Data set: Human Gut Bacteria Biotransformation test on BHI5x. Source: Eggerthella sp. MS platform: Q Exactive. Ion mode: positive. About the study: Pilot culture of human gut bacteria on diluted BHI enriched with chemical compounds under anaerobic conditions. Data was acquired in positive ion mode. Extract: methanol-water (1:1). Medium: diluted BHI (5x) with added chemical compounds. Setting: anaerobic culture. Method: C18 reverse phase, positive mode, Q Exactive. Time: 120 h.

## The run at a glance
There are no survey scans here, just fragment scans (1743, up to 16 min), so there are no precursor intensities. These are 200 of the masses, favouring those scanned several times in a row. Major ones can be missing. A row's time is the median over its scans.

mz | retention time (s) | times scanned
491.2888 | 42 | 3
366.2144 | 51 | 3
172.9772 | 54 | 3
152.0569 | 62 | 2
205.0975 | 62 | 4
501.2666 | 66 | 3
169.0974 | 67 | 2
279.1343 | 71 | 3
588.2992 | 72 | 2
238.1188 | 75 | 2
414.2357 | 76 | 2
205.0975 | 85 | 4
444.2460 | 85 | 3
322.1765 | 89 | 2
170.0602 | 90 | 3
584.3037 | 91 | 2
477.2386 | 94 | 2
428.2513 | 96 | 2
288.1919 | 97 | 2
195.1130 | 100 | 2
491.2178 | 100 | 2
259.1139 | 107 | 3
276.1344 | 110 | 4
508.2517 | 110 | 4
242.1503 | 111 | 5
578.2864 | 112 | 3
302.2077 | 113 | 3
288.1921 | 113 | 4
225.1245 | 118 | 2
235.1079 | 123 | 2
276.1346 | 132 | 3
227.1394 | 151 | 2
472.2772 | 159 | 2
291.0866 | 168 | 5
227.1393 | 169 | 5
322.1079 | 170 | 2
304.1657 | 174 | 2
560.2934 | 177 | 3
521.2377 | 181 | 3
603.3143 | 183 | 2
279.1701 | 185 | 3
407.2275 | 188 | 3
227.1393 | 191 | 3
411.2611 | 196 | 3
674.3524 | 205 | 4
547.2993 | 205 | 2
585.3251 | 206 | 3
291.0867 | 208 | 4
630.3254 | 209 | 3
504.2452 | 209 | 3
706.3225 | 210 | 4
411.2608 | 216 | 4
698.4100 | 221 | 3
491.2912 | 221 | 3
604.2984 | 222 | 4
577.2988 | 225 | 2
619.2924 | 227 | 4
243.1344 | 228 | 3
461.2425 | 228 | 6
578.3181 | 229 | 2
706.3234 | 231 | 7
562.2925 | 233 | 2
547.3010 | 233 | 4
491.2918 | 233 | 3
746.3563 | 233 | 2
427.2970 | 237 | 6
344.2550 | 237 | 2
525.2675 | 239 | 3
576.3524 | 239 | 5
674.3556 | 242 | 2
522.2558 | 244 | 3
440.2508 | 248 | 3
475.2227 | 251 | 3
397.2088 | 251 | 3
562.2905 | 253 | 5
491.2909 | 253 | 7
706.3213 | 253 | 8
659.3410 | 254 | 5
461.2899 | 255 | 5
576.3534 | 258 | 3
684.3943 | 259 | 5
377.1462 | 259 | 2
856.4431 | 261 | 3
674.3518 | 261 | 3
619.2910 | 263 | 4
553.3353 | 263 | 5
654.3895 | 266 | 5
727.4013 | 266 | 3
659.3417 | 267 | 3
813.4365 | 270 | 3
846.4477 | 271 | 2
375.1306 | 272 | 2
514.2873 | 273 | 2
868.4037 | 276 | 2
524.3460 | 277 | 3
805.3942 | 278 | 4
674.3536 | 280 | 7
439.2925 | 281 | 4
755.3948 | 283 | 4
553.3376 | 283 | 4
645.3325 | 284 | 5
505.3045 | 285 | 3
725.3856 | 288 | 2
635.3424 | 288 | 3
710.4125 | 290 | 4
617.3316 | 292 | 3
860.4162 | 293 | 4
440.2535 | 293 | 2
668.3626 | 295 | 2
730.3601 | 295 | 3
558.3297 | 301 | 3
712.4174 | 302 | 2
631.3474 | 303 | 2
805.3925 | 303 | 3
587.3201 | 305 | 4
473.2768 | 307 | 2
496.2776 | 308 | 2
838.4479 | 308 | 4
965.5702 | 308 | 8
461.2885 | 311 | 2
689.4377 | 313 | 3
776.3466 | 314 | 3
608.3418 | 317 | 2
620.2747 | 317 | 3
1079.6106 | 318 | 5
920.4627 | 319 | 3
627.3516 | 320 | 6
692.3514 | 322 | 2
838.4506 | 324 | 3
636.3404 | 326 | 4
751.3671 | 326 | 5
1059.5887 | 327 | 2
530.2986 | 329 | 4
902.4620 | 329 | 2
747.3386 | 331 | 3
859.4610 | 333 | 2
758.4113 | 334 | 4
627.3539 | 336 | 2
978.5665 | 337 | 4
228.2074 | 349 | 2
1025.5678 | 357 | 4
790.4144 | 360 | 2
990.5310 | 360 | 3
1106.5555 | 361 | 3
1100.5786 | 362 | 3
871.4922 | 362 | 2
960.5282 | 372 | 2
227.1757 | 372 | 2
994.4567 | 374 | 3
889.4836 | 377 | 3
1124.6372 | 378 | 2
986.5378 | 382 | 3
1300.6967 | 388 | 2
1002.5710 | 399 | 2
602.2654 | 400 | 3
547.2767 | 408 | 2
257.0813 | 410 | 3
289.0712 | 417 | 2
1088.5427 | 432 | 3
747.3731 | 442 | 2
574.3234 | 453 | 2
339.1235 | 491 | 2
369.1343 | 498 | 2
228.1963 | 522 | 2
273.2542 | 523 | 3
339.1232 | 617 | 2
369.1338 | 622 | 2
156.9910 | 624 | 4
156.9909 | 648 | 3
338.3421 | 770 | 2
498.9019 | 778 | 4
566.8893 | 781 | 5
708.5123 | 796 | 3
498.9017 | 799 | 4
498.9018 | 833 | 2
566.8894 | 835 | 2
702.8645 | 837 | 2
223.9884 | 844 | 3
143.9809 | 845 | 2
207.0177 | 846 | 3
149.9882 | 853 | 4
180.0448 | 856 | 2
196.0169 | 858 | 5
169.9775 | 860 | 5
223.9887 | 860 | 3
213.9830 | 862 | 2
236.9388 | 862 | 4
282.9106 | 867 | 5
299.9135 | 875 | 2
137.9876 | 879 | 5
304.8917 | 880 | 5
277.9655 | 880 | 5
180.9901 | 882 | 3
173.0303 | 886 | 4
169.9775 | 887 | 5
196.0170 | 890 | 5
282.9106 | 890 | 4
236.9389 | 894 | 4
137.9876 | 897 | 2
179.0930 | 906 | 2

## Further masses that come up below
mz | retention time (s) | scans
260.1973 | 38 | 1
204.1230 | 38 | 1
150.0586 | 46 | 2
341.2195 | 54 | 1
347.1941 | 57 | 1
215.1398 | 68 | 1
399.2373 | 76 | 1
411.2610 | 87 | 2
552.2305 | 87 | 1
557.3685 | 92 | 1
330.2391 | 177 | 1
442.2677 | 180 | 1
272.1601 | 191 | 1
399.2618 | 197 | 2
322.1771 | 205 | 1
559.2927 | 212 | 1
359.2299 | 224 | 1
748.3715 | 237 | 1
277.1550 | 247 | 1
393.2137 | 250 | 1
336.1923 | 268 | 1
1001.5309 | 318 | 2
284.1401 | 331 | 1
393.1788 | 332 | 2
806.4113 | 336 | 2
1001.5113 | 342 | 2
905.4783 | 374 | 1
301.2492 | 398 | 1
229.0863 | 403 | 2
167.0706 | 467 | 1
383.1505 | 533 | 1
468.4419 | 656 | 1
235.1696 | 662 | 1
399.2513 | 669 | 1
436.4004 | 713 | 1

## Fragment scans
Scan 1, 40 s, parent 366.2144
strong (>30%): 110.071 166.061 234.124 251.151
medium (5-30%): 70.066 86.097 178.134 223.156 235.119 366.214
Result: [M+H]+ of C17H27N5O4; a weak lead is CC(C)CC(N)C(=O)NC(Cc1cnc[nH]1)C(=O)N1CCCC1C(=O)O or something close to it. (p = 0.53).
Peak assignments: m/z 366.214 precursor; m/z 251.151 C12H19N4O2+; m/z 235.119 C11H15N4O2+; m/z 234.124 C12H16N3O2+; m/z 223.156 C11H19N4O+; m/z 178.134 C10H16N3+; m/z 166.061 C7H8N3O2+; m/z 110.071 C5H8N3+; m/z 86.097 C5H12N+; m/z 70.066 C4H8N+
Structure candidates for C17H27N5O4 [M+H]+, most likely first: CC(C)CC(N)C(=O)NC(Cc1cnc[nH]1)C(=O)N1CCCC1C(=O)O 0.39; CCC(C)C(N)C(=O)NC(Cc1cnc[nH]1)C(=O)N1CCCC1C(=O)O 0.17; none of these 0.44

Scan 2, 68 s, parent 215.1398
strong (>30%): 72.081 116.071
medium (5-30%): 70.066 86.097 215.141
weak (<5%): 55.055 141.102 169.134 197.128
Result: [M+H]+ of Valylproline (C10H18N2O3); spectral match. CC(C)C(N)C(=O)N1CCCC1C(=O)O. (Organic acids and derivatives > Carboxylic acids and derivatives).
Peak assignments: m/z 215.141 precursor; m/z 116.071 C5H10NO2+ (piece *N1CCCC1C(=O)O); m/z 86.097 C5H12N+; m/z 72.081 C4H10N+ valine immonium; m/z 70.066 C4H8N+ pyrrolinium (proline/pyrrolidine immonium); m/z 55.055 C4H7+

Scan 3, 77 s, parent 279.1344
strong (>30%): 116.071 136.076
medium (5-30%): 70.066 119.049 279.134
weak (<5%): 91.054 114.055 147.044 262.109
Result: [M+H]+ of tyrosyl-proline (C14H18N2O4); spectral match. NC(Cc1ccc(O)cc1)C(=O)N1CCCC1C(=O)O. Class: Carboxylic acids and derivatives.
Peak assignments: m/z 279.134 precursor; m/z 147.044 C9H7O2+; m/z 136.076 C8H10NO+ tyrosine immonium; m/z 119.049 C8H7O+; m/z 116.071 C5H10NO2+ (piece *N1CCCC1C(=O)O); m/z 114.055 C5H8NO2+ (piece *N1CCCC1C(=O)O); m/z 91.054 C7H7+ benzyl/tropylium; m/z 70.066 C4H8N+ pyrrolinium (proline/pyrrolidine immonium)

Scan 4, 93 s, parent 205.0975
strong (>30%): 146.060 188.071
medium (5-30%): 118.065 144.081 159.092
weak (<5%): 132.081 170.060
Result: Neutral formula C11H12N2O2 ([M+H]+); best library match Tryptophan, SMILES NC(Cc1c[nH]c2ccccc12)C(=O)O. The spectrum does not separate it from O=C(O)CNCc1c[nH]c2ccccc12. Belongs to Indoles and derivatives.
Peak assignments: m/z 188.071 C11H10NO2+ loss of NH3; m/z 170.060 C11H8NO+ loss of H2O + NH3; m/z 159.092 C10H11N2+ loss of CH2O2; m/z 146.060 C9H8NO+ loss of C2H5NO; m/z 144.081 C10H10N+ loss of CH3NO2; m/z 132.081 C9H10N+ loss of C2H3NO2; m/z 118.065 C8H8N+ loss of C3H5NO2

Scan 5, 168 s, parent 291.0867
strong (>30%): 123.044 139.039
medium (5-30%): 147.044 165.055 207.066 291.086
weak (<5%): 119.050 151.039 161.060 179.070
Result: Level 2: epicatechin | C15H14O6 | [M+H]+ | Oc1cc(O)c2c(c1)OC(c1ccc(O)c(O)c1)C(O)C2 The spectrum does not separate it from 3`,4,4`,5,7-Pentahydroxyflavan (Oc1cc(O)c2c(c1)OC(c1ccc(O)c(O)c1)CC2O). Compound class: Phenylpropanoids and polyketides > Flavonoids.
Peak assignments: m/z 291.086 precursor; m/z 207.066 C11H11O4+ loss of C4H4O2; m/z 179.070 C10H11O3+; m/z 165.055 C9H9O3+; m/z 161.060 C10H9O2+; m/z 151.039 C8H7O3+; m/z 147.044 C9H7O2+; m/z 139.039 C7H7O3+; m/z 123.044 C7H7O2+; m/z 119.050 C8H7O+

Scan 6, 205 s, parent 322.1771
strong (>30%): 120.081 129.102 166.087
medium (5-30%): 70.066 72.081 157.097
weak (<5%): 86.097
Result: [M+H]+ of C16H23N3O4; a weak lead is Val-Gly-Phe, CC(C)C(N)C(=O)NCC(=O)NC(Cc1ccccc1)C(=O)O or something close to it. (p = 0.68). Likely class: Polypeptides.
Peak assignments: m/z 166.087 C9H12NO2+; m/z 157.097 C7H13N2O2+; m/z 129.102 C6H13N2O+; m/z 120.081 C8H10N+; m/z 86.097 C5H12N+; m/z 72.081 C4H10N+; m/z 70.066 C4H8N+

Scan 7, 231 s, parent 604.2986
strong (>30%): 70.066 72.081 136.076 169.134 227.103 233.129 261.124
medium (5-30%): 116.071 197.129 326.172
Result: [M+H]+ of C29H41N5O9; a weak lead is beta-casochemotide-1, CC(C)C(NC(=O)C1CCCN1C(=O)C(N)Cc1ccc(O)cc1)C(=O)NC(CCC(=O)O)C(=O)N1CCCC1C(=O)O or something close to it. (p = 0.52). Likely class: Polypeptides.
Peak assignments: m/z 326.172 C15H24N3O5+; m/z 261.124 C14H17N2O3+; m/z 233.129 C13H17N2O2+; m/z 227.103 C10H15N2O4+; m/z 197.129 C10H17N2O2+; m/z 169.134 C9H17N2O+; m/z 136.076 C8H10NO+; m/z 116.071 C5H10NO2+; m/z 72.081 C4H10N+; m/z 70.066 C4H8N+

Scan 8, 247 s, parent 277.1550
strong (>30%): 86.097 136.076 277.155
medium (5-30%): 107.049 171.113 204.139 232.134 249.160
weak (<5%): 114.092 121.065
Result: Putatively Cyclo(Tyr-Leu) (C15H20N2O3, [M+H]+): CC(C)CC1NC(=O)C(Cc2ccc(O)cc2)NC1=O Stereochemistry is not determined. Compound class: Organic acids and derivatives / Carboxylic acids and derivatives.
Peak assignments: m/z 277.155 precursor; m/z 249.160 C14H21N2O2+ loss of CO; m/z 232.134 C14H18NO2+ loss of CH3NO; m/z 204.139 C13H18NO+ loss of C2H3NO2; m/z 171.113 C8H15N2O2+; m/z 136.076 C8H10NO+; m/z 121.065 C8H9O+; m/z 114.092 C6H12NO+; m/z 107.049 C7H7O+; m/z 86.097 C5H12N+

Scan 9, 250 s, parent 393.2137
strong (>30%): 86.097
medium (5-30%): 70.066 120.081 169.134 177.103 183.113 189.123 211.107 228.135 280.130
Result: [M+H]+ of C19H28N4O5; a weak lead is Leu-Asn-Phe, CC(C)CC(N)C(=O)NC(CC(N)=O)C(=O)NC(Cc1ccccc1)C(=O)O or something close to it. (p = 0.52). Likely class: Polypeptides.
Peak assignments: m/z 280.130 C13H18N3O4+; m/z 228.135 C10H18N3O3+; m/z 211.107 C10H15N2O3+; m/z 189.123 C8H17N2O3+; m/z 183.113 C9H15N2O2+; m/z 177.103 C10H13N2O+; m/z 169.134 C9H17N2O+; m/z 120.081 C8H10N+; m/z 86.097 C5H12N+; m/z 70.066 C4H8N+
Structure candidates for C19H28N4O5 [M+H]+, most likely first: Leu-Asn-Phe, CC(C)CC(N)C(=O)NC(CC(N)=O)C(=O)NC(Cc1ccccc1)C(=O)O 0.30; Ile-Asn-Phe, CCC(C)C(N)C(=O)NC(CC(N)=O)C(=O)NC(Cc1ccccc1)C(=O)O 0.10; none of these 0.60

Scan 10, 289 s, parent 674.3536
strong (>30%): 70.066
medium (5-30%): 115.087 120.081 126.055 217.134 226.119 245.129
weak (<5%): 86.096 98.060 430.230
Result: [M+H]+ of C32H47N7O9; a weak lead is CC(C)C(NC(=O)C(CO)NC(=O)C(CCC(N)=O)NC(=O)C1CCCN1C(=O)C1CCCN1C(=O)C(N)Cc1ccccc1)C(=O)O or something close to it. (p = 0.70). Likely class: Polypeptides.
Peak assignments: m/z 245.129 C14H17N2O2+; m/z 226.119 C10H16N3O3+; m/z 217.134 C13H17N2O+; m/z 126.055 C6H8NO2+; m/z 120.081 C8H10N+; m/z 115.087 C5H11N2O+; m/z 98.060 C5H8NO+; m/z 70.066 C4H8N+

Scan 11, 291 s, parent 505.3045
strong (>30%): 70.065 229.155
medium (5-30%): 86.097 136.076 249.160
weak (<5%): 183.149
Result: [M+H]+ of C26H40N4O6; a weak lead is CCC(C)C(NC(=O)C1CCCN1C(=O)C(NC(=O)C(N)Cc1ccc(O)cc1)C(C)CC)C(=O)O or something close to it. (p = 0.53).
Peak assignments: m/z 249.160 C14H21N2O2+; m/z 229.155 C11H21N2O3+; m/z 136.076 C8H10NO+; m/z 86.097 C5H12N+; m/z 70.065 C4H8N+

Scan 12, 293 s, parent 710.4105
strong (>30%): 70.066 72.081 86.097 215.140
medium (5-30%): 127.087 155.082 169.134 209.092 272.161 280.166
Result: [M+H]+ of C33H55N7O10; probably CC(C)CC(NC(=O)C(NC(=O)C1CCCN1C(=O)C(N)CCC(=O)O)C(C)C)C(=O)NCC(=O)N1CCCC1C(=O)NC(C(=O)O)C(C)C or a near isomer. (p = 0.74).
Peak assignments: m/z 280.166 C14H22N3O3+; m/z 272.161 C12H22N3O4+; m/z 215.140 C10H19N2O3+; m/z 209.092 C10H13N2O3+; m/z 169.134 C9H17N2O+; m/z 155.082 C7H11N2O2+; m/z 127.087 C6H11N2O+; m/z 86.097 C5H12N+; m/z 72.081 C4H10N+; m/z 70.066 C4H8N+

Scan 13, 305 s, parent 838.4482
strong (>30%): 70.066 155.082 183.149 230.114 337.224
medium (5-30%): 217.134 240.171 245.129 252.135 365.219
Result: [M+H]+ of C41H59N9O10; a weak lead is CCC(C)C(NC(=O)C1CCCN1C(=O)CNC(=O)C1CCCN1C(=O)C(Cc1ccccc1)NC(=O)C1CCCN1)C(=O)N1CCCC1C(=O)NC(CC(N)=O)C(=O)O or something close to it. (p = 0.51). Likely class: Peptidomimetics.
Peak assignments: m/z 337.224 C17H29N4O3+; m/z 252.135 C12H18N3O3+; m/z 245.129 C14H17N2O2+; m/z 240.171 C12H22N3O2+; m/z 230.114 C9H16N3O4+; m/z 217.134 C13H17N2O+; m/z 183.149 C10H19N2O+; m/z 155.082 C7H11N2O2+; m/z 70.066 C4H8N+
Structure candidates for C41H59N9O10 [M+H]+, most likely first: CCC(C)C(NC(=O)C1CCCN1C(=O)CNC(=O)C1CCCN1C(=O)C(Cc1ccccc1)NC(=O)C1CCCN1)C(=O)N1CCCC1C(=O)NC(CC(N)=O)C(=O)O 0.42; CC(C)CC(NC(=O)C1CCCN1C(=O)CNC(=O)C1CCCN1C(=O)C(Cc1ccccc1)NC(=O)C1CCCN1)C(=O)N1CCCC1C(=O)NC(CC(N)=O)C(=O)O (in silico) 0.03; none of these 0.55

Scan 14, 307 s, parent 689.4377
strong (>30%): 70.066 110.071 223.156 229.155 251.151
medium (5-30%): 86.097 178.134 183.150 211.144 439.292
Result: [M+H]+ of C34H56N8O7; a weak lead is CC(C)CC(NC(=O)C1CCCN1C(=O)C(CC(C)C)NC(=O)C1CCCN1C(=O)C(CC(C)C)NC(=O)C(N)Cc1cnc[nH]1)C(=O)O or something close to it. (p = 0.51).
Peak assignments: m/z 251.151 C12H19N4O2+; m/z 229.155 C11H21N2O3+; m/z 223.156 C11H19N4O+; m/z 211.144 C11H19N2O2+; m/z 183.150 C10H19N2O+; m/z 178.134 C10H16N3+; m/z 110.071 C5H8N3+; m/z 86.097 C5H12N+; m/z 70.066 C4H8N+
Structure candidates for C34H56N8O7 [M+H]+, most likely first: CC(C)CC(NC(=O)C1CCCN1C(=O)C(CC(C)C)NC(=O)C1CCCN1C(=O)C(CC(C)C)NC(=O)C(N)Cc1cnc[nH]1)C(=O)O 0.31; CC(C)CC(N)C(=O)NC(Cc1cnc[nH]1)C(=O)NC(CC(C)C)C(=O)N1CCCC1C(=O)NC(CC(C)C)C(=O)N1CCCC1C(=O)O 0.04; none of these 0.65

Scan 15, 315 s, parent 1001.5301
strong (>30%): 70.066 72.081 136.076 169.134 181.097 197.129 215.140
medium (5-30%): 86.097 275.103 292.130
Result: [M+H]+ of C47H72N10O14; probably CC(C)CC(NC(=O)C(NC(=O)C1CCCN1C(=O)C(CCC(=O)O)NC(=O)C(CCC(N)=O)NC(=O)C(N)Cc1ccc(O)cc1)C(C)C)C(=O)NCC(=O)N1CCCC1C(=O)NC(C(=O)O)C(C)C or a near isomer. (p = 0.74). Likely class: Carboxylic acids and derivatives.
Peak assignments: m/z 292.130 C14H18N3O4+; m/z 215.140 C10H19N2O3+; m/z 197.129 C10H17N2O2+; m/z 181.097 C9H13N2O2+; m/z 169.134 C9H17N2O+; m/z 136.076 C8H10NO+; m/z 86.097 C5H12N+; m/z 72.081 C4H10N+; m/z 70.066 C4H8N+

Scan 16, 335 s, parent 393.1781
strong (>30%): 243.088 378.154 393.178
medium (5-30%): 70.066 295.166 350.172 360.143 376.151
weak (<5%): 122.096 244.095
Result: [M+H]+ of C18H24N4O6, probably Cc1cc2c(cc1C)N(CC(O)C(O)C(O)CO)c1[nH]c(=O)[nH]c(=O)c1N2C. (p = 0.72).
Peak assignments: m/z 393.178 precursor; m/z 378.154 C17H22N4O6+•; m/z 376.151 C18H22N3O6+ loss of NH3; m/z 360.143 C17H20N4O5+•; m/z 350.172 C17H24N3O5+ loss of HNCO; m/z 295.166 C15H23N2O4+ loss of C3H2N2O2; m/z 243.088 C12H11N4O2+; m/z 122.096 C8H12N+; m/z 70.066 C4H8N+
Structure candidates for C18H24N4O6 [M+H]+, most likely first: Cc1cc2c(cc1C)N(CC(O)C(O)C(O)CO)c1[nH]c(=O)[nH]c(=O)c1N2C 0.72; none of these 0.28

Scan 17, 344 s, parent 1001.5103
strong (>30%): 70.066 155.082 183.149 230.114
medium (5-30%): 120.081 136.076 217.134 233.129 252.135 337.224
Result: [M+H]+ of C50H68N10O12; a weak lead is CCC(C)C(NC(=O)C1CCCN1C(=O)CNC(=O)C1CCCN1C(=O)C(Cc1ccccc1)NC(=O)C1CCCN1C(=O)C(N)Cc1ccc(O)cc1)C(=O)N1CCCC1C(=O)NC(CC(N)=O)C(=O)O or something close to it. (p = 0.51).
Peak assignments: m/z 337.224 C17H29N4O3+; m/z 252.135 C12H18N3O3+; m/z 233.129 C13H17N2O2+; m/z 230.114 C9H16N3O4+; m/z 217.134 C13H17N2O+; m/z 183.149 C10H19N2O+; m/z 155.082 C7H11N2O2+; m/z 136.076 C8H10NO+; m/z 120.081 C8H10N+; m/z 70.066 C4H8N+
Structure candidates for C50H68N10O12 [M+H]+, most likely first: CCC(C)C(NC(=O)C1CCCN1C(=O)CNC(=O)C1CCCN1C(=O)C(Cc1ccccc1)NC(=O)C1CCCN1C(=O)C(N)Cc1ccc(O)cc1)C(=O)N1CCCC1C(=O)NC(CC(N)=O)C(=O)O 0.41; none of these 0.59

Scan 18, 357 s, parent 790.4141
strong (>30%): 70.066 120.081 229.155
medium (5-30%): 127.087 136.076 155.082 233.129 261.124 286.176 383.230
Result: [M+H]+ of C41H55N7O9; a weak lead is CCC(C)C(NC(=O)C1CCCN1C(=O)CNC(=O)C1CCCN1C(=O)C(Cc1ccccc1)NC(=O)C1CCCN1C(=O)C(N)Cc1ccc(O)cc1)C(=O)O or something close to it. (p = 0.70).
Peak assignments: m/z 383.230 C18H31N4O5+; m/z 286.176 C13H24N3O4+; m/z 261.124 C14H17N2O3+; m/z 233.129 C13H17N2O2+; m/z 229.155 C11H21N2O3+; m/z 155.082 C7H11N2O2+; m/z 136.076 C8H10NO+; m/z 127.087 C6H11N2O+; m/z 120.081 C8H10N+; m/z 70.066 C4H8N+

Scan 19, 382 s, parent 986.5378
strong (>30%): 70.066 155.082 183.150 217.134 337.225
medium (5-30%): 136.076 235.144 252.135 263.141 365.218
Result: [M+H]+ of C51H71N9O11; a weak lead is CCC(C)C(NC(=O)C1CCCN1C(=O)CNC(=O)C1CCCN1C(=O)C(Cc1ccccc1)NC(=O)C1CCCN1C(=O)C(Cc1ccc(O)cc1)NC(=O)C(N)C(C)C)C(=O)N1CCCC1C(=O)O or something close to it. (p = 0.52).
Peak assignments: m/z 337.225 C17H29N4O3+; m/z 252.135 C12H18N3O3+; m/z 235.144 C13H19N2O2+; m/z 217.134 C13H17N2O+; m/z 183.150 C10H19N2O+; m/z 155.082 C7H11N2O2+; m/z 136.076 C8H10NO+; m/z 70.066 C4H8N+
Structure candidates for C51H71N9O11 [M+H]+, most likely first: CCC(C)C(NC(=O)C1CCCN1C(=O)CNC(=O)C1CCCN1C(=O)C(Cc1ccccc1)NC(=O)C1CCCN1C(=O)C(Cc1ccc(O)cc1)NC(=O)C(N)C(C)C)C(=O)N1CCCC1C(=O)O 0.35; none of these 0.65

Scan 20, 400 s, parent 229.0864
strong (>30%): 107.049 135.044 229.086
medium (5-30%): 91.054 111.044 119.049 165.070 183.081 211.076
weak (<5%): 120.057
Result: [M+H]+ of C14H12O3, probably O=C1C=C(C=Cc2ccc(O)cc2)C=C(O)C1. (p = 0.75). Likely class: Stilbenes.
Peak assignments: m/z 229.086 precursor; m/z 211.076 C14H11O2+ loss of H2O; m/z 183.081 C13H11O+ loss of CH2O2; m/z 165.070 C13H9+ loss of CH2O2 + H2O; m/z 135.044 C8H7O2+ (piece *C=CC1=CC(=O)CC(O)=C1); m/z 119.049 C8H7O+ (piece *C=Cc1ccc(O)cc1); m/z 111.044 C6H7O2+ (piece *C1=CC(=O)CC(O)=C1); m/z 107.049 C7H7O+; m/z 91.054 C7H7+ benzyl/tropylium
Structure candidates for C14H12O3 [M+H]+, most likely first: O=C1C=C(C=Cc2ccc(O)cc2)C=C(O)C1 0.75; none of these 0.25

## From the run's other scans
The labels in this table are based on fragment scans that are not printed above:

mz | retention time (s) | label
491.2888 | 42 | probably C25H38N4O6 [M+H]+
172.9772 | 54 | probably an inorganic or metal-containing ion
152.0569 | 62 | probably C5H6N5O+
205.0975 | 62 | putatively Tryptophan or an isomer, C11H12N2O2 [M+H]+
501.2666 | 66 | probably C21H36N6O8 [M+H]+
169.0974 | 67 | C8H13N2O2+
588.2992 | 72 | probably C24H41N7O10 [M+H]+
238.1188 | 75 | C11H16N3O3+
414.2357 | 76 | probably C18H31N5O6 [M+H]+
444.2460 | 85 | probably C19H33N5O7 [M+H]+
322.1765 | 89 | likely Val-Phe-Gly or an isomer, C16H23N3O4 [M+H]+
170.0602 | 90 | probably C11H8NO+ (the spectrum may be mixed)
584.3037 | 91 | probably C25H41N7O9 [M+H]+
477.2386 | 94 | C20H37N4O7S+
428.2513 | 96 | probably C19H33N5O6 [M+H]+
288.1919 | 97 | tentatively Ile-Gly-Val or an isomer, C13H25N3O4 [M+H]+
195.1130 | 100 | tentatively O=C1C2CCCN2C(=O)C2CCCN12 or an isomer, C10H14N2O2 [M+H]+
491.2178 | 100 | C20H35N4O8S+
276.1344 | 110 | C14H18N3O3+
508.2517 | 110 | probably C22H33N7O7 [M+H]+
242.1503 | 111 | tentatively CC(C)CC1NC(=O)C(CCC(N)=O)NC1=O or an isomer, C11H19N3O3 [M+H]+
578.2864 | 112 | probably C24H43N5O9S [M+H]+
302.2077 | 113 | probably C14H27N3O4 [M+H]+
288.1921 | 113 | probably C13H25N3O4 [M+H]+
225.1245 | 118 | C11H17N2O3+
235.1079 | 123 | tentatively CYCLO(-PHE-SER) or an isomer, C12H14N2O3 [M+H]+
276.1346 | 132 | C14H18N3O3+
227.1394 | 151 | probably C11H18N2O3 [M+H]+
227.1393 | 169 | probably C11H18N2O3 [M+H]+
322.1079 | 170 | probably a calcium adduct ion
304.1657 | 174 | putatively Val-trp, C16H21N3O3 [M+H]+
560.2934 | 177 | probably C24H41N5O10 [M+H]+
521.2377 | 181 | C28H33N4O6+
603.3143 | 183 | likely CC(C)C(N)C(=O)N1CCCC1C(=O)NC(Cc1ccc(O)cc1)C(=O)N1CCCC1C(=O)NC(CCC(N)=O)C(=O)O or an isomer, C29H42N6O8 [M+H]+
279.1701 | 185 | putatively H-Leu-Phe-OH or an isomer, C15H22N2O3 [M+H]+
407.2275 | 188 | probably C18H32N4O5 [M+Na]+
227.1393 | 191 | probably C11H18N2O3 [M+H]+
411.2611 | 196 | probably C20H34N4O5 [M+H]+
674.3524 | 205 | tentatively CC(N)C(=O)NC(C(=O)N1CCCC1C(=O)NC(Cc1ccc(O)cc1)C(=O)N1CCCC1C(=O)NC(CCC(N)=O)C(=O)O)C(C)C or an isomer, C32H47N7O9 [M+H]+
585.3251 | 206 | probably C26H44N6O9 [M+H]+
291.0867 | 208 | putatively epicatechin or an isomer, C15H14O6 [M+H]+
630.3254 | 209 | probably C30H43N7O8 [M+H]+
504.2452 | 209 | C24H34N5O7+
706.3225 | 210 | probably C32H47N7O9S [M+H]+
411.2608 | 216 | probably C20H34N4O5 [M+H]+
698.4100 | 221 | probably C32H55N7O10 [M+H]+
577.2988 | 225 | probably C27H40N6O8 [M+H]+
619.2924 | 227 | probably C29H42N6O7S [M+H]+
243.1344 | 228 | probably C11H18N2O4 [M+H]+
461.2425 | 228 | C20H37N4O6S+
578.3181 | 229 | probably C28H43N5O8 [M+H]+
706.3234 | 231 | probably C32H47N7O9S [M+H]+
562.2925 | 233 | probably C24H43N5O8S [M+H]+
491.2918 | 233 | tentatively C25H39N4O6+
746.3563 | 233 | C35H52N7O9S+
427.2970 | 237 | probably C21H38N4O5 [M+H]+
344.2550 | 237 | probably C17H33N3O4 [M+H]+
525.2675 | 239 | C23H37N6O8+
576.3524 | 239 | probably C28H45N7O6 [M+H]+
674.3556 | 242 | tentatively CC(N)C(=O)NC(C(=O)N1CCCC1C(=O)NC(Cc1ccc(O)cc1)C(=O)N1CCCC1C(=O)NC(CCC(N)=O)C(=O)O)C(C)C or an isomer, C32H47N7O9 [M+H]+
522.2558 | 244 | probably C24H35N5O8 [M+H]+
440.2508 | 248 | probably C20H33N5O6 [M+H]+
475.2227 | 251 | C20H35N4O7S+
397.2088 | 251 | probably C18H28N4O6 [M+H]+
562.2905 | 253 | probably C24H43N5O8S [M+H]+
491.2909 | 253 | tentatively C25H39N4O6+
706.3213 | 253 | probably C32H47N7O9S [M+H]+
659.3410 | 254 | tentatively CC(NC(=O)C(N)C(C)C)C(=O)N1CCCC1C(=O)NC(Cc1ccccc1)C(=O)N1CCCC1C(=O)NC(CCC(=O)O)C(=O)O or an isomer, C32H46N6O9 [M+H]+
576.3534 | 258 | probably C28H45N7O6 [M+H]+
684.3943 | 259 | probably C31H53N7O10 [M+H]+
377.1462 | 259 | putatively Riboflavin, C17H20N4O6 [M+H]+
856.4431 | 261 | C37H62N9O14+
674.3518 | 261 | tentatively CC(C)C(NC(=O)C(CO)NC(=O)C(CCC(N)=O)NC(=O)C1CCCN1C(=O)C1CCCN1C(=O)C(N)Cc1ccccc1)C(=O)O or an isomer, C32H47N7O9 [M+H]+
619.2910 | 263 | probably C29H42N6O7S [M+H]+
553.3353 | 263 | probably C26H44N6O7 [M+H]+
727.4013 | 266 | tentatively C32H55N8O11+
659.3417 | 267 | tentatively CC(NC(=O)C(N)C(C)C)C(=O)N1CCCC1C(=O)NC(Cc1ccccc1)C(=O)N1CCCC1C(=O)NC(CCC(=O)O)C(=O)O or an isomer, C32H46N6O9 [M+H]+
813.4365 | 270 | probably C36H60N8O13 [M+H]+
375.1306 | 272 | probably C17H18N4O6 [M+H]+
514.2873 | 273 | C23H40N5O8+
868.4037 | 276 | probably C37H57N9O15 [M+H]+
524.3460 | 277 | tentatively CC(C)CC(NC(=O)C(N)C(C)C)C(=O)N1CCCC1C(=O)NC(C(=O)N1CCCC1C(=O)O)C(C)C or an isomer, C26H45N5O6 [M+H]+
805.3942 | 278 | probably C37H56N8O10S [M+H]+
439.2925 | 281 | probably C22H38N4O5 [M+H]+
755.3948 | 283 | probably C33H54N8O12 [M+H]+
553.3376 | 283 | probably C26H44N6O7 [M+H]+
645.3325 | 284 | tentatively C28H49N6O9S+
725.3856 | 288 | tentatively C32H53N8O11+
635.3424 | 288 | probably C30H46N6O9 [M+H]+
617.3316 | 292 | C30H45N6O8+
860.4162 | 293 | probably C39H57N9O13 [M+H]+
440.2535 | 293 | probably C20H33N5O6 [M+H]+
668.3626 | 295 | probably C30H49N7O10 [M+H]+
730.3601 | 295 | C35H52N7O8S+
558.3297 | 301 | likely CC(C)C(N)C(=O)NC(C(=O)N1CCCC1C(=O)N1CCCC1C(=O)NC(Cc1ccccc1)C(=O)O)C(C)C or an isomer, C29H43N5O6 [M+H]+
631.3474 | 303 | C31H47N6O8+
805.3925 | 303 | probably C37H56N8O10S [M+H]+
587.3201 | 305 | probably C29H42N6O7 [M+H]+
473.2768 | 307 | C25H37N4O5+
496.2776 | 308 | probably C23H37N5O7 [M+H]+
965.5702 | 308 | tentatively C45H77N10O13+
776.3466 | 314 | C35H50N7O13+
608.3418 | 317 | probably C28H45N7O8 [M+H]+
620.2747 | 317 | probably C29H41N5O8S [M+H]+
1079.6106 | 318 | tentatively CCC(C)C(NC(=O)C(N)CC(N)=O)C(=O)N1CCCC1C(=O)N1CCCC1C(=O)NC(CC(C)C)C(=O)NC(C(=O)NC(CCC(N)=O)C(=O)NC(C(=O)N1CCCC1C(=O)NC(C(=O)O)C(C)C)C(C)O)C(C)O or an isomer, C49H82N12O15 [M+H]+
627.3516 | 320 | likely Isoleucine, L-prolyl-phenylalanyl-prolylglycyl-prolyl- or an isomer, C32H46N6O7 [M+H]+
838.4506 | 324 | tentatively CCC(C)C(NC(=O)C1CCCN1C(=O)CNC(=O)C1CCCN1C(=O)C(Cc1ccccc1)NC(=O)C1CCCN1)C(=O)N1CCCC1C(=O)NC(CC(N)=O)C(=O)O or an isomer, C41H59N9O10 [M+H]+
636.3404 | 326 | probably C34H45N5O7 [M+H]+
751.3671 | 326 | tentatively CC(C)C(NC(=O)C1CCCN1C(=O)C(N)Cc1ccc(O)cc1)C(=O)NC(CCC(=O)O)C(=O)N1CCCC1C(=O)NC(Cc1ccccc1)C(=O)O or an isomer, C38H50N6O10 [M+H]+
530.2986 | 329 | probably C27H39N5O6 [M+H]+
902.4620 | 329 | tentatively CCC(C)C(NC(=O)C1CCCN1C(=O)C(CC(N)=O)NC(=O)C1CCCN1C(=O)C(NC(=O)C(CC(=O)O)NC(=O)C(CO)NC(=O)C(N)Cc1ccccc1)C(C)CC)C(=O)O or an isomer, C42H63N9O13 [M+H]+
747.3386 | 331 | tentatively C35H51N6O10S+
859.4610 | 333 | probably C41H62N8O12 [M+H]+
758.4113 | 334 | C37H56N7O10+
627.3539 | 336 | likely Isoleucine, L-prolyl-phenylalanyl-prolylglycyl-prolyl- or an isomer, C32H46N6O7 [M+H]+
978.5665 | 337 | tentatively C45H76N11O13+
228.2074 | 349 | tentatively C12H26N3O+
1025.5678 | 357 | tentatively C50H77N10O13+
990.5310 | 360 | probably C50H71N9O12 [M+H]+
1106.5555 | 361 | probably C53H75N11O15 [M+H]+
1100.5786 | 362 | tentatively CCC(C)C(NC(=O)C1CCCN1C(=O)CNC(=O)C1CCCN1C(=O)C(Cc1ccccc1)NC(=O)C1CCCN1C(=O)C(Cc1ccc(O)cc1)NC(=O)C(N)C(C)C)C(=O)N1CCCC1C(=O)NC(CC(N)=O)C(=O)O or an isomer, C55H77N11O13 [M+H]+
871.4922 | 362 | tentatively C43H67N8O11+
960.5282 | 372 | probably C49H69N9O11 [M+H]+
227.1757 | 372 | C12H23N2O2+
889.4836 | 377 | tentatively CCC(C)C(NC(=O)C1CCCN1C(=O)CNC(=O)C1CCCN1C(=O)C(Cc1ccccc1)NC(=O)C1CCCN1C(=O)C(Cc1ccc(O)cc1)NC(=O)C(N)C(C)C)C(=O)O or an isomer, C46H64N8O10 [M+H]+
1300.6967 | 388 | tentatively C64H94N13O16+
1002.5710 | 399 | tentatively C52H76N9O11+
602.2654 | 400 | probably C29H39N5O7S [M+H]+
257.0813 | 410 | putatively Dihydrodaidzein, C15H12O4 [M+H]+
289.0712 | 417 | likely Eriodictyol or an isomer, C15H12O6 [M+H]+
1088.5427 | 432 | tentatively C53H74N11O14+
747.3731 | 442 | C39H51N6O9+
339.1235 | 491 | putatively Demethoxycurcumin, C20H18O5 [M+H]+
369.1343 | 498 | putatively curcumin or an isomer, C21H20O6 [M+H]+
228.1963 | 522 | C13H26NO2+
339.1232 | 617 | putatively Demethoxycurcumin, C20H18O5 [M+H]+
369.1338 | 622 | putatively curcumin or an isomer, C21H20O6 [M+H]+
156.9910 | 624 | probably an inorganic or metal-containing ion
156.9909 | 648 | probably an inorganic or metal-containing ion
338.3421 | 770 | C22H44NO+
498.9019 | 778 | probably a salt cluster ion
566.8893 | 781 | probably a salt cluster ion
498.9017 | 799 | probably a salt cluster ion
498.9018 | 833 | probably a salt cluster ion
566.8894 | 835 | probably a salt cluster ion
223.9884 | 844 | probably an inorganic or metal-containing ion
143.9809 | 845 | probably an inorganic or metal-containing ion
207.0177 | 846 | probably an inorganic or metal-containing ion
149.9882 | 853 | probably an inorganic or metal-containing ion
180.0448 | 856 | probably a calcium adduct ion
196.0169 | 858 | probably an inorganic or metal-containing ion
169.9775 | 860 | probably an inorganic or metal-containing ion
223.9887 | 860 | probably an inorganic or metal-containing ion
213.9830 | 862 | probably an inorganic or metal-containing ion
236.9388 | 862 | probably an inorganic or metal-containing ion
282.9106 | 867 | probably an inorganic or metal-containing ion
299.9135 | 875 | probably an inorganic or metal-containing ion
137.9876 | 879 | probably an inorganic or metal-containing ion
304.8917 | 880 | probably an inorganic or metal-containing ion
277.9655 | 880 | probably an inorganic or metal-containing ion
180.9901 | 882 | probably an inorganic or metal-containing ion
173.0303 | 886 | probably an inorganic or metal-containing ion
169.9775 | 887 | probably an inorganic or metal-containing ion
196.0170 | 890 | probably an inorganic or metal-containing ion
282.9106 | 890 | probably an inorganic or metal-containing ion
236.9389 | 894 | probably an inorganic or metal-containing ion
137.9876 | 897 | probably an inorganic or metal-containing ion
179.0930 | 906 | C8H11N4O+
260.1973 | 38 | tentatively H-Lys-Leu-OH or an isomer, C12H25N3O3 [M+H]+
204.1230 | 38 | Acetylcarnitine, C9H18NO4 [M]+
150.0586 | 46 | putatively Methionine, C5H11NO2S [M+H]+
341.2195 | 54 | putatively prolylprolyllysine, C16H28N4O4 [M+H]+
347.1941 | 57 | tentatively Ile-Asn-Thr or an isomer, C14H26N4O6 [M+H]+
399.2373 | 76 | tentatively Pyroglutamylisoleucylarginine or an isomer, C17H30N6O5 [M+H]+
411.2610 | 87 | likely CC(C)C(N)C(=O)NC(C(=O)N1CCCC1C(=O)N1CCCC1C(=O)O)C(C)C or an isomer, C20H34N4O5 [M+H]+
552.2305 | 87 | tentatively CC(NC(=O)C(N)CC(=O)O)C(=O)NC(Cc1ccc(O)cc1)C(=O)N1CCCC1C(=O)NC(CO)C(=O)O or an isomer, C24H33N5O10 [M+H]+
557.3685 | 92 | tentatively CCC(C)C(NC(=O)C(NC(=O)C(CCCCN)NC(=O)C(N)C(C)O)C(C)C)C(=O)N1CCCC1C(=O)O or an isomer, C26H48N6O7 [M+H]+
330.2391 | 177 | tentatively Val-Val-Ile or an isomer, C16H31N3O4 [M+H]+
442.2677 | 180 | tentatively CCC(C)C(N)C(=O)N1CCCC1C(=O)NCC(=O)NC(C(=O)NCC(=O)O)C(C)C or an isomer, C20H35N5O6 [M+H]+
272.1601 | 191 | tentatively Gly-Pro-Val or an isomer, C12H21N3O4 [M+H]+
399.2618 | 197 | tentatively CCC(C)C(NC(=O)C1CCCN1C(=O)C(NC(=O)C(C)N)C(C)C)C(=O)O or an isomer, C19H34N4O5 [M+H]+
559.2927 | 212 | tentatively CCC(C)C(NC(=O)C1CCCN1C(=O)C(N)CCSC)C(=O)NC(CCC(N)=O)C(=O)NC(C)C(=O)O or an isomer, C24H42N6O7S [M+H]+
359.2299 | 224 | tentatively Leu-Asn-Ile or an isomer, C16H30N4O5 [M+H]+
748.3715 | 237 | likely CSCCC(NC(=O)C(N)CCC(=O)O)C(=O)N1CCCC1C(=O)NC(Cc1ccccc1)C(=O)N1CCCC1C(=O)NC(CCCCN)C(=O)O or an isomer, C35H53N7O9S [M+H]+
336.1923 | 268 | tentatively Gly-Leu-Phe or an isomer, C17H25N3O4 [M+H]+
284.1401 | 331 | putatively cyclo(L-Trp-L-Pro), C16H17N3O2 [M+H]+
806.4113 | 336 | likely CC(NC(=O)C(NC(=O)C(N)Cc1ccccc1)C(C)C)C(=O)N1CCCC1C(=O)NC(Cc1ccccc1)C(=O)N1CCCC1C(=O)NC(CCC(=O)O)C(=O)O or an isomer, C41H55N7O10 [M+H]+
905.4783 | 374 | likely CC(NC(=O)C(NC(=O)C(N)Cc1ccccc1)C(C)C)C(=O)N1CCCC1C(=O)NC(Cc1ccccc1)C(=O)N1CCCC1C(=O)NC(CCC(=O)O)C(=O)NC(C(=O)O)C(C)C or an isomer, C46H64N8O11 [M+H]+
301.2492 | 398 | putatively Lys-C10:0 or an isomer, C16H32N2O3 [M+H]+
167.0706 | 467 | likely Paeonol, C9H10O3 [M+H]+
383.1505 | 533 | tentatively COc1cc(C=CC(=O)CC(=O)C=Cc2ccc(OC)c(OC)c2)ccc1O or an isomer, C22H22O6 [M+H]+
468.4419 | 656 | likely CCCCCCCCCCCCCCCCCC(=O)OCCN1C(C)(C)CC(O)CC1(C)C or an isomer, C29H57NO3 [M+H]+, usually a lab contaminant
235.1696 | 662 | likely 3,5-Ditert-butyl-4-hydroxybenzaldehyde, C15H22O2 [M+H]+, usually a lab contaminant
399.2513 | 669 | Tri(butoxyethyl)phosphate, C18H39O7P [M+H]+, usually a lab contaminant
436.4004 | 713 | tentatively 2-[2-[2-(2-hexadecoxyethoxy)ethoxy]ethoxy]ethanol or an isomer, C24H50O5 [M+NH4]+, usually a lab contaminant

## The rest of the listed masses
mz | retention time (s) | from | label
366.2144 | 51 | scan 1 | tentatively CC(C)CC(N)C(=O)NC(Cc1cnc[nH]1)C(=O)N1CCCC1C(=O)O or an isomer, C17H27N5O4 [M+H]+
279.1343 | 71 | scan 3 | putatively tyrosyl-proline, C14H18N2O4 [M+H]+
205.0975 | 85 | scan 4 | putatively Tryptophan or an isomer, C11H12N2O2 [M+H]+
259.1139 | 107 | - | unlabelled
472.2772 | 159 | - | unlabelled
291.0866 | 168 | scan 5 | putatively epicatechin or an isomer, C15H14O6 [M+H]+
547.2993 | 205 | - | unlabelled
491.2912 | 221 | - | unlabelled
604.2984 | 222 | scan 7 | tentatively beta-casochemotide-1 or an isomer, C29H41N5O9 [M+H]+
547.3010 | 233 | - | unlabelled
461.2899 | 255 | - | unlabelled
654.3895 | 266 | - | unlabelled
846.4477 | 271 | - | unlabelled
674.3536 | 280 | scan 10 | tentatively CC(C)C(NC(=O)C(CO)NC(=O)C(CCC(N)=O)NC(=O)C1CCCN1C(=O)C1CCCN1C(=O)C(N)Cc1ccccc1)C(=O)O or an isomer, C32H47N7O9 [M+H]+
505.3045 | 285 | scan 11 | tentatively CCC(C)C(NC(=O)C1CCCN1C(=O)C(NC(=O)C(N)Cc1ccc(O)cc1)C(C)CC)C(=O)O or an isomer, C26H40N4O6 [M+H]+
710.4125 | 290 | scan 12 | likely CC(C)CC(NC(=O)C(NC(=O)C1CCCN1C(=O)C(N)CCC(=O)O)C(C)C)C(=O)NCC(=O)N1CCCC1C(=O)NC(C(=O)O)C(C)C or an isomer, C33H55N7O10 [M+H]+
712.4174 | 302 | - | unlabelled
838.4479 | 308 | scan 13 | tentatively CCC(C)C(NC(=O)C1CCCN1C(=O)CNC(=O)C1CCCN1C(=O)C(Cc1ccccc1)NC(=O)C1CCCN1)C(=O)N1CCCC1C(=O)NC(CC(N)=O)C(=O)O or an isomer, C41H59N9O10 [M+H]+
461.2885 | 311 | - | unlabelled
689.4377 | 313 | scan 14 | tentatively CC(C)CC(NC(=O)C1CCCN1C(=O)C(CC(C)C)NC(=O)C1CCCN1C(=O)C(CC(C)C)NC(=O)C(N)Cc1cnc[nH]1)C(=O)O or an isomer, C34H56N8O7 [M+H]+
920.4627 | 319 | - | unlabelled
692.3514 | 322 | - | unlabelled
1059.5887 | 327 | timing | probably [2M+H]+ of the molecule that gives 530.2986 (C27H39N5O6)
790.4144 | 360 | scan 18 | tentatively CCC(C)C(NC(=O)C1CCCN1C(=O)CNC(=O)C1CCCN1C(=O)C(Cc1ccccc1)NC(=O)C1CCCN1C(=O)C(N)Cc1ccc(O)cc1)C(=O)O or an isomer, C41H55N7O9 [M+H]+
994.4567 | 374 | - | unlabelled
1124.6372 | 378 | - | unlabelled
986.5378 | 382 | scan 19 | tentatively CCC(C)C(NC(=O)C1CCCN1C(=O)CNC(=O)C1CCCN1C(=O)C(Cc1ccccc1)NC(=O)C1CCCN1C(=O)C(Cc1ccc(O)cc1)NC(=O)C(N)C(C)C)C(=O)N1CCCC1C(=O)O or an isomer, C51H71N9O11 [M+H]+
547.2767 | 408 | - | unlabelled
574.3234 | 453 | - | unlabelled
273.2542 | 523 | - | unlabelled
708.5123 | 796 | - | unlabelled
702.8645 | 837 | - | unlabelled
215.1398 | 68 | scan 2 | putatively Valylproline, C10H18N2O3 [M+H]+
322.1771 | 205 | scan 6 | tentatively Val-Gly-Phe or an isomer, C16H23N3O4 [M+H]+
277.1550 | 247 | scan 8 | putatively Cyclo(Tyr-Leu) or an isomer, C15H20N2O3 [M+H]+
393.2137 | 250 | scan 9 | tentatively Leu-Asn-Phe or an isomer, C19H28N4O5 [M+H]+
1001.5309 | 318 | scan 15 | likely CC(C)CC(NC(=O)C(NC(=O)C1CCCN1C(=O)C(CCC(=O)O)NC(=O)C(CCC(N)=O)NC(=O)C(N)Cc1ccc(O)cc1)C(C)C)C(=O)NCC(=O)N1CCCC1C(=O)NC(C(=O)O)C(C)C or an isomer, C47H72N10O14 [M+H]+
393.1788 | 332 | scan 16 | likely Cc1cc2c(cc1C)N(CC(O)C(O)C(O)CO)c1[nH]c(=O)[nH]c(=O)c1N2C, C18H24N4O6 [M+H]+
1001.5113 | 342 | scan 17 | tentatively CCC(C)C(NC(=O)C1CCCN1C(=O)CNC(=O)C1CCCN1C(=O)C(Cc1ccccc1)NC(=O)C1CCCN1C(=O)C(N)Cc1ccc(O)cc1)C(=O)N1CCCC1C(=O)NC(CC(N)=O)C(=O)O or an isomer, C50H68N10O12 [M+H]+
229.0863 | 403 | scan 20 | likely O=C1C=C(C=Cc2ccc(O)cc2)C=C(O)C1, C14H12O3 [M+H]+

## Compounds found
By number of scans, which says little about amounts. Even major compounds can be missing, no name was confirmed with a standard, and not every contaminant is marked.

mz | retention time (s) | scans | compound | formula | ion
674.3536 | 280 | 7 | tentatively CC(C)C(NC(=O)C(CO)NC(=O)C(CCC(N)=O)NC(=O)C1CCCN1C(=O)C1CCCN1C(=O)C(N)Cc1ccccc1)C(=O)O or an isomer | C32H47N7O9 | [M+H]+
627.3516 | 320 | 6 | likely Isoleucine, L-prolyl-phenylalanyl-prolylglycyl-prolyl- or an isomer | C32H46N6O7 | [M+H]+
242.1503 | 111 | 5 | tentatively CC(C)CC1NC(=O)C(CCC(N)=O)NC1=O or an isomer | C11H19N3O3 | [M+H]+
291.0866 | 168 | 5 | putatively epicatechin or an isomer | C15H14O6 | [M+H]+
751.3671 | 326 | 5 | tentatively CC(C)C(NC(=O)C1CCCN1C(=O)C(N)Cc1ccc(O)cc1)C(=O)NC(CCC(=O)O)C(=O)N1CCCC1C(=O)NC(Cc1ccccc1)C(=O)O or an isomer | C38H50N6O10 | [M+H]+
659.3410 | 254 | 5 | tentatively CC(NC(=O)C(N)C(C)C)C(=O)N1CCCC1C(=O)NC(Cc1ccccc1)C(=O)N1CCCC1C(=O)NC(CCC(=O)O)C(=O)O or an isomer | C32H46N6O9 | [M+H]+
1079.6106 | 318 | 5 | tentatively CCC(C)C(NC(=O)C(N)CC(N)=O)C(=O)N1CCCC1C(=O)N1CCCC1C(=O)NC(CC(C)C)C(=O)NC(C(=O)NC(CCC(N)=O)C(=O)NC(C(=O)N1CCCC1C(=O)NC(C(=O)O)C(C)C)C(C)O)C(C)O or an isomer | C49H82N12O15 | [M+H]+
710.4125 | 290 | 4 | likely CC(C)CC(NC(=O)C(NC(=O)C1CCCN1C(=O)C(N)CCC(=O)O)C(C)C)C(=O)NCC(=O)N1CCCC1C(=O)NC(C(=O)O)C(C)C or an isomer | C33H55N7O10 | [M+H]+
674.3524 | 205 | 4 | tentatively CC(N)C(=O)NC(C(=O)N1CCCC1C(=O)NC(Cc1ccc(O)cc1)C(=O)N1CCCC1C(=O)NC(CCC(N)=O)C(=O)O)C(C)C or an isomer | C32H47N7O9 | [M+H]+
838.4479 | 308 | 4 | tentatively CCC(C)C(NC(=O)C1CCCN1C(=O)CNC(=O)C1CCCN1C(=O)C(Cc1ccccc1)NC(=O)C1CCCN1)C(=O)N1CCCC1C(=O)NC(CC(N)=O)C(=O)O or an isomer | C41H59N9O10 | [M+H]+
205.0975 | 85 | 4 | putatively Tryptophan or an isomer | C11H12N2O2 | [M+H]+
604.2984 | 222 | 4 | tentatively beta-casochemotide-1 or an isomer | C29H41N5O9 | [M+H]+
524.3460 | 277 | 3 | tentatively CC(C)CC(NC(=O)C(N)C(C)C)C(=O)N1CCCC1C(=O)NC(C(=O)N1CCCC1C(=O)O)C(C)C or an isomer | C26H45N5O6 | [M+H]+
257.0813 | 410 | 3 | putatively Dihydrodaidzein | C15H12O4 | [M+H]+
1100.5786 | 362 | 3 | tentatively CCC(C)C(NC(=O)C1CCCN1C(=O)CNC(=O)C1CCCN1C(=O)C(Cc1ccccc1)NC(=O)C1CCCN1C(=O)C(Cc1ccc(O)cc1)NC(=O)C(N)C(C)C)C(=O)N1CCCC1C(=O)NC(CC(N)=O)C(=O)O or an isomer | C55H77N11O13 | [M+H]+
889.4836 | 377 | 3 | tentatively CCC(C)C(NC(=O)C1CCCN1C(=O)CNC(=O)C1CCCN1C(=O)C(Cc1ccccc1)NC(=O)C1CCCN1C(=O)C(Cc1ccc(O)cc1)NC(=O)C(N)C(C)C)C(=O)O or an isomer | C46H64N8O10 | [M+H]+
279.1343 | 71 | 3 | putatively tyrosyl-proline | C14H18N2O4 | [M+H]+
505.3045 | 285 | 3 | tentatively CCC(C)C(NC(=O)C1CCCN1C(=O)C(NC(=O)C(N)Cc1ccc(O)cc1)C(C)CC)C(=O)O or an isomer | C26H40N4O6 | [M+H]+
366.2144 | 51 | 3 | tentatively CC(C)CC(N)C(=O)NC(Cc1cnc[nH]1)C(=O)N1CCCC1C(=O)O or an isomer | C17H27N5O4 | [M+H]+
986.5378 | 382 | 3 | tentatively CCC(C)C(NC(=O)C1CCCN1C(=O)CNC(=O)C1CCCN1C(=O)C(Cc1ccccc1)NC(=O)C1CCCN1C(=O)C(Cc1ccc(O)cc1)NC(=O)C(N)C(C)C)C(=O)N1CCCC1C(=O)O or an isomer | C51H71N9O11 | [M+H]+
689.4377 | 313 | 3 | tentatively CC(C)CC(NC(=O)C1CCCN1C(=O)C(CC(C)C)NC(=O)C1CCCN1C(=O)C(CC(C)C)NC(=O)C(N)Cc1cnc[nH]1)C(=O)O or an isomer | C34H56N8O7 | [M+H]+
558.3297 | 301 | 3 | likely CC(C)C(N)C(=O)NC(C(=O)N1CCCC1C(=O)N1CCCC1C(=O)NC(Cc1ccccc1)C(=O)O)C(C)C or an isomer | C29H43N5O6 | [M+H]+
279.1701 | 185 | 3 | putatively H-Leu-Phe-OH or an isomer | C15H22N2O3 | [M+H]+
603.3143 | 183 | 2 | likely CC(C)C(N)C(=O)N1CCCC1C(=O)NC(Cc1ccc(O)cc1)C(=O)N1CCCC1C(=O)NC(CCC(N)=O)C(=O)O or an isomer | C29H42N6O8 | [M+H]+
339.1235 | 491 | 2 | putatively Demethoxycurcumin | C20H18O5 | [M+H]+
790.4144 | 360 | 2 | tentatively CCC(C)C(NC(=O)C1CCCN1C(=O)CNC(=O)C1CCCN1C(=O)C(Cc1ccccc1)NC(=O)C1CCCN1C(=O)C(N)Cc1ccc(O)cc1)C(=O)O or an isomer | C41H55N7O9 | [M+H]+
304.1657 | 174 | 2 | putatively Val-trp | C16H21N3O3 | [M+H]+
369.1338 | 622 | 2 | putatively curcumin or an isomer | C21H20O6 | [M+H]+
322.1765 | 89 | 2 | likely Val-Phe-Gly or an isomer | C16H23N3O4 | [M+H]+
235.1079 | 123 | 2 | tentatively CYCLO(-PHE-SER) or an isomer | C12H14N2O3 | [M+H]+
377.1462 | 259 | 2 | putatively Riboflavin | C17H20N4O6 | [M+H]+
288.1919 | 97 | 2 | tentatively Ile-Gly-Val or an isomer | C13H25N3O4 | [M+H]+
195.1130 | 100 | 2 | tentatively O=C1C2CCCN2C(=O)C2CCCN12 or an isomer | C10H14N2O2 | [M+H]+
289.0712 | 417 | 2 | likely Eriodictyol or an isomer | C15H12O6 | [M+H]+
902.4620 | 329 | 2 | tentatively CCC(C)C(NC(=O)C1CCCN1C(=O)C(CC(N)=O)NC(=O)C1CCCN1C(=O)C(NC(=O)C(CC(=O)O)NC(=O)C(CO)NC(=O)C(N)Cc1ccccc1)C(C)CC)C(=O)O or an isomer | C42H63N9O13 | [M+H]+
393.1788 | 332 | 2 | likely Cc1cc2c(cc1C)N(CC(O)C(O)C(O)CO)c1[nH]c(=O)[nH]c(=O)c1N2C | C18H24N4O6 | [M+H]+
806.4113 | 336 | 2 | likely CC(NC(=O)C(NC(=O)C(N)Cc1ccccc1)C(C)C)C(=O)N1CCCC1C(=O)NC(Cc1ccccc1)C(=O)N1CCCC1C(=O)NC(CCC(=O)O)C(=O)O or an isomer | C41H55N7O10 | [M+H]+
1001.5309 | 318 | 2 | likely CC(C)CC(NC(=O)C(NC(=O)C1CCCN1C(=O)C(CCC(=O)O)NC(=O)C(CCC(N)=O)NC(=O)C(N)Cc1ccc(O)cc1)C(C)C)C(=O)NCC(=O)N1CCCC1C(=O)NC(C(=O)O)C(C)C or an isomer | C47H72N10O14 | [M+H]+
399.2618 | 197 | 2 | tentatively CCC(C)C(NC(=O)C1CCCN1C(=O)C(NC(=O)C(C)N)C(C)C)C(=O)O or an isomer | C19H34N4O5 | [M+H]+
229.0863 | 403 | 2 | likely O=C1C=C(C=Cc2ccc(O)cc2)C=C(O)C1 | C14H12O3 | [M+H]+
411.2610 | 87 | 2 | likely CC(C)C(N)C(=O)NC(C(=O)N1CCCC1C(=O)N1CCCC1C(=O)O)C(C)C or an isomer | C20H34N4O5 | [M+H]+
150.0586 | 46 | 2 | putatively Methionine | C5H11NO2S | [M+H]+
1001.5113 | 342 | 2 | tentatively CCC(C)C(NC(=O)C1CCCN1C(=O)CNC(=O)C1CCCN1C(=O)C(Cc1ccccc1)NC(=O)C1CCCN1C(=O)C(N)Cc1ccc(O)cc1)C(=O)N1CCCC1C(=O)NC(CC(N)=O)C(=O)O or an isomer | C50H68N10O12 | [M+H]+
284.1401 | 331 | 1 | putatively cyclo(L-Trp-L-Pro) | C16H17N3O2 | [M+H]+
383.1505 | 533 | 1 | tentatively COc1cc(C=CC(=O)CC(=O)C=Cc2ccc(OC)c(OC)c2)ccc1O or an isomer | C22H22O6 | [M+H]+
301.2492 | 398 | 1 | putatively Lys-C10:0 or an isomer | C16H32N2O3 | [M+H]+
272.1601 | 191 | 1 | tentatively Gly-Pro-Val or an isomer | C12H21N3O4 | [M+H]+
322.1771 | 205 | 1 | tentatively Val-Gly-Phe or an isomer | C16H23N3O4 | [M+H]+
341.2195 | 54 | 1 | putatively prolylprolyllysine | C16H28N4O4 | [M+H]+
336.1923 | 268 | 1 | tentatively Gly-Leu-Phe or an isomer | C17H25N3O4 | [M+H]+
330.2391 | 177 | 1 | tentatively Val-Val-Ile or an isomer | C16H31N3O4 | [M+H]+
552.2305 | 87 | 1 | tentatively CC(NC(=O)C(N)CC(=O)O)C(=O)NC(Cc1ccc(O)cc1)C(=O)N1CCCC1C(=O)NC(CO)C(=O)O or an isomer | C24H33N5O10 | [M+H]+
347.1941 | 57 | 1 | tentatively Ile-Asn-Thr or an isomer | C14H26N4O6 | [M+H]+
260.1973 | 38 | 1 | tentatively H-Lys-Leu-OH or an isomer | C12H25N3O3 | [M+H]+
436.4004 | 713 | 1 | tentatively 2-[2-[2-(2-hexadecoxyethoxy)ethoxy]ethoxy]ethanol or an isomer, usually a lab contaminant | C24H50O5 | [M+NH4]+
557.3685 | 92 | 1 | tentatively CCC(C)C(NC(=O)C(NC(=O)C(CCCCN)NC(=O)C(N)C(C)O)C(C)C)C(=O)N1CCCC1C(=O)O or an isomer | C26H48N6O7 | [M+H]+
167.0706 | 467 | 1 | likely Paeonol | C9H10O3 | [M+H]+
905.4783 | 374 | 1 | likely CC(NC(=O)C(NC(=O)C(N)Cc1ccccc1)C(C)C)C(=O)N1CCCC1C(=O)NC(Cc1ccccc1)C(=O)N1CCCC1C(=O)NC(CCC(=O)O)C(=O)NC(C(=O)O)C(C)C or an isomer | C46H64N8O11 | [M+H]+
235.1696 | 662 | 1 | likely 3,5-Ditert-butyl-4-hydroxybenzaldehyde, usually a lab contaminant | C15H22O2 | [M+H]+
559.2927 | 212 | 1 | tentatively CCC(C)C(NC(=O)C1CCCN1C(=O)C(N)CCSC)C(=O)NC(CCC(N)=O)C(=O)NC(C)C(=O)O or an isomer | C24H42N6O7S | [M+H]+
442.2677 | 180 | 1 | tentatively CCC(C)C(N)C(=O)N1CCCC1C(=O)NCC(=O)NC(C(=O)NCC(=O)O)C(C)C or an isomer | C20H35N5O6 | [M+H]+
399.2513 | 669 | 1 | Tri(butoxyethyl)phosphate, usually a lab contaminant | C18H39O7P | [M+H]+
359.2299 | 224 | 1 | tentatively Leu-Asn-Ile or an isomer | C16H30N4O5 | [M+H]+
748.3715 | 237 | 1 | likely CSCCC(NC(=O)C(N)CCC(=O)O)C(=O)N1CCCC1C(=O)NC(Cc1ccccc1)C(=O)N1CCCC1C(=O)NC(CCCCN)C(=O)O or an isomer | C35H53N7O9S | [M+H]+
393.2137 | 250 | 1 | tentatively Leu-Asn-Phe or an isomer | C19H28N4O5 | [M+H]+
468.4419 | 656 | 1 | likely CCCCCCCCCCCCCCCCCC(=O)OCCN1C(C)(C)CC(O)CC1(C)C or an isomer, usually a lab contaminant | C29H57NO3 | [M+H]+
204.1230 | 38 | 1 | Acetylcarnitine | C9H18NO4 | [M]+
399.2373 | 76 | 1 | tentatively Pyroglutamylisoleucylarginine or an isomer | C17H30N6O5 | [M+H]+
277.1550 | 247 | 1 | putatively Cyclo(Tyr-Leu) or an isomer | C15H20N2O3 | [M+H]+
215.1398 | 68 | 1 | putatively Valylproline | C10H18N2O3 | [M+H]+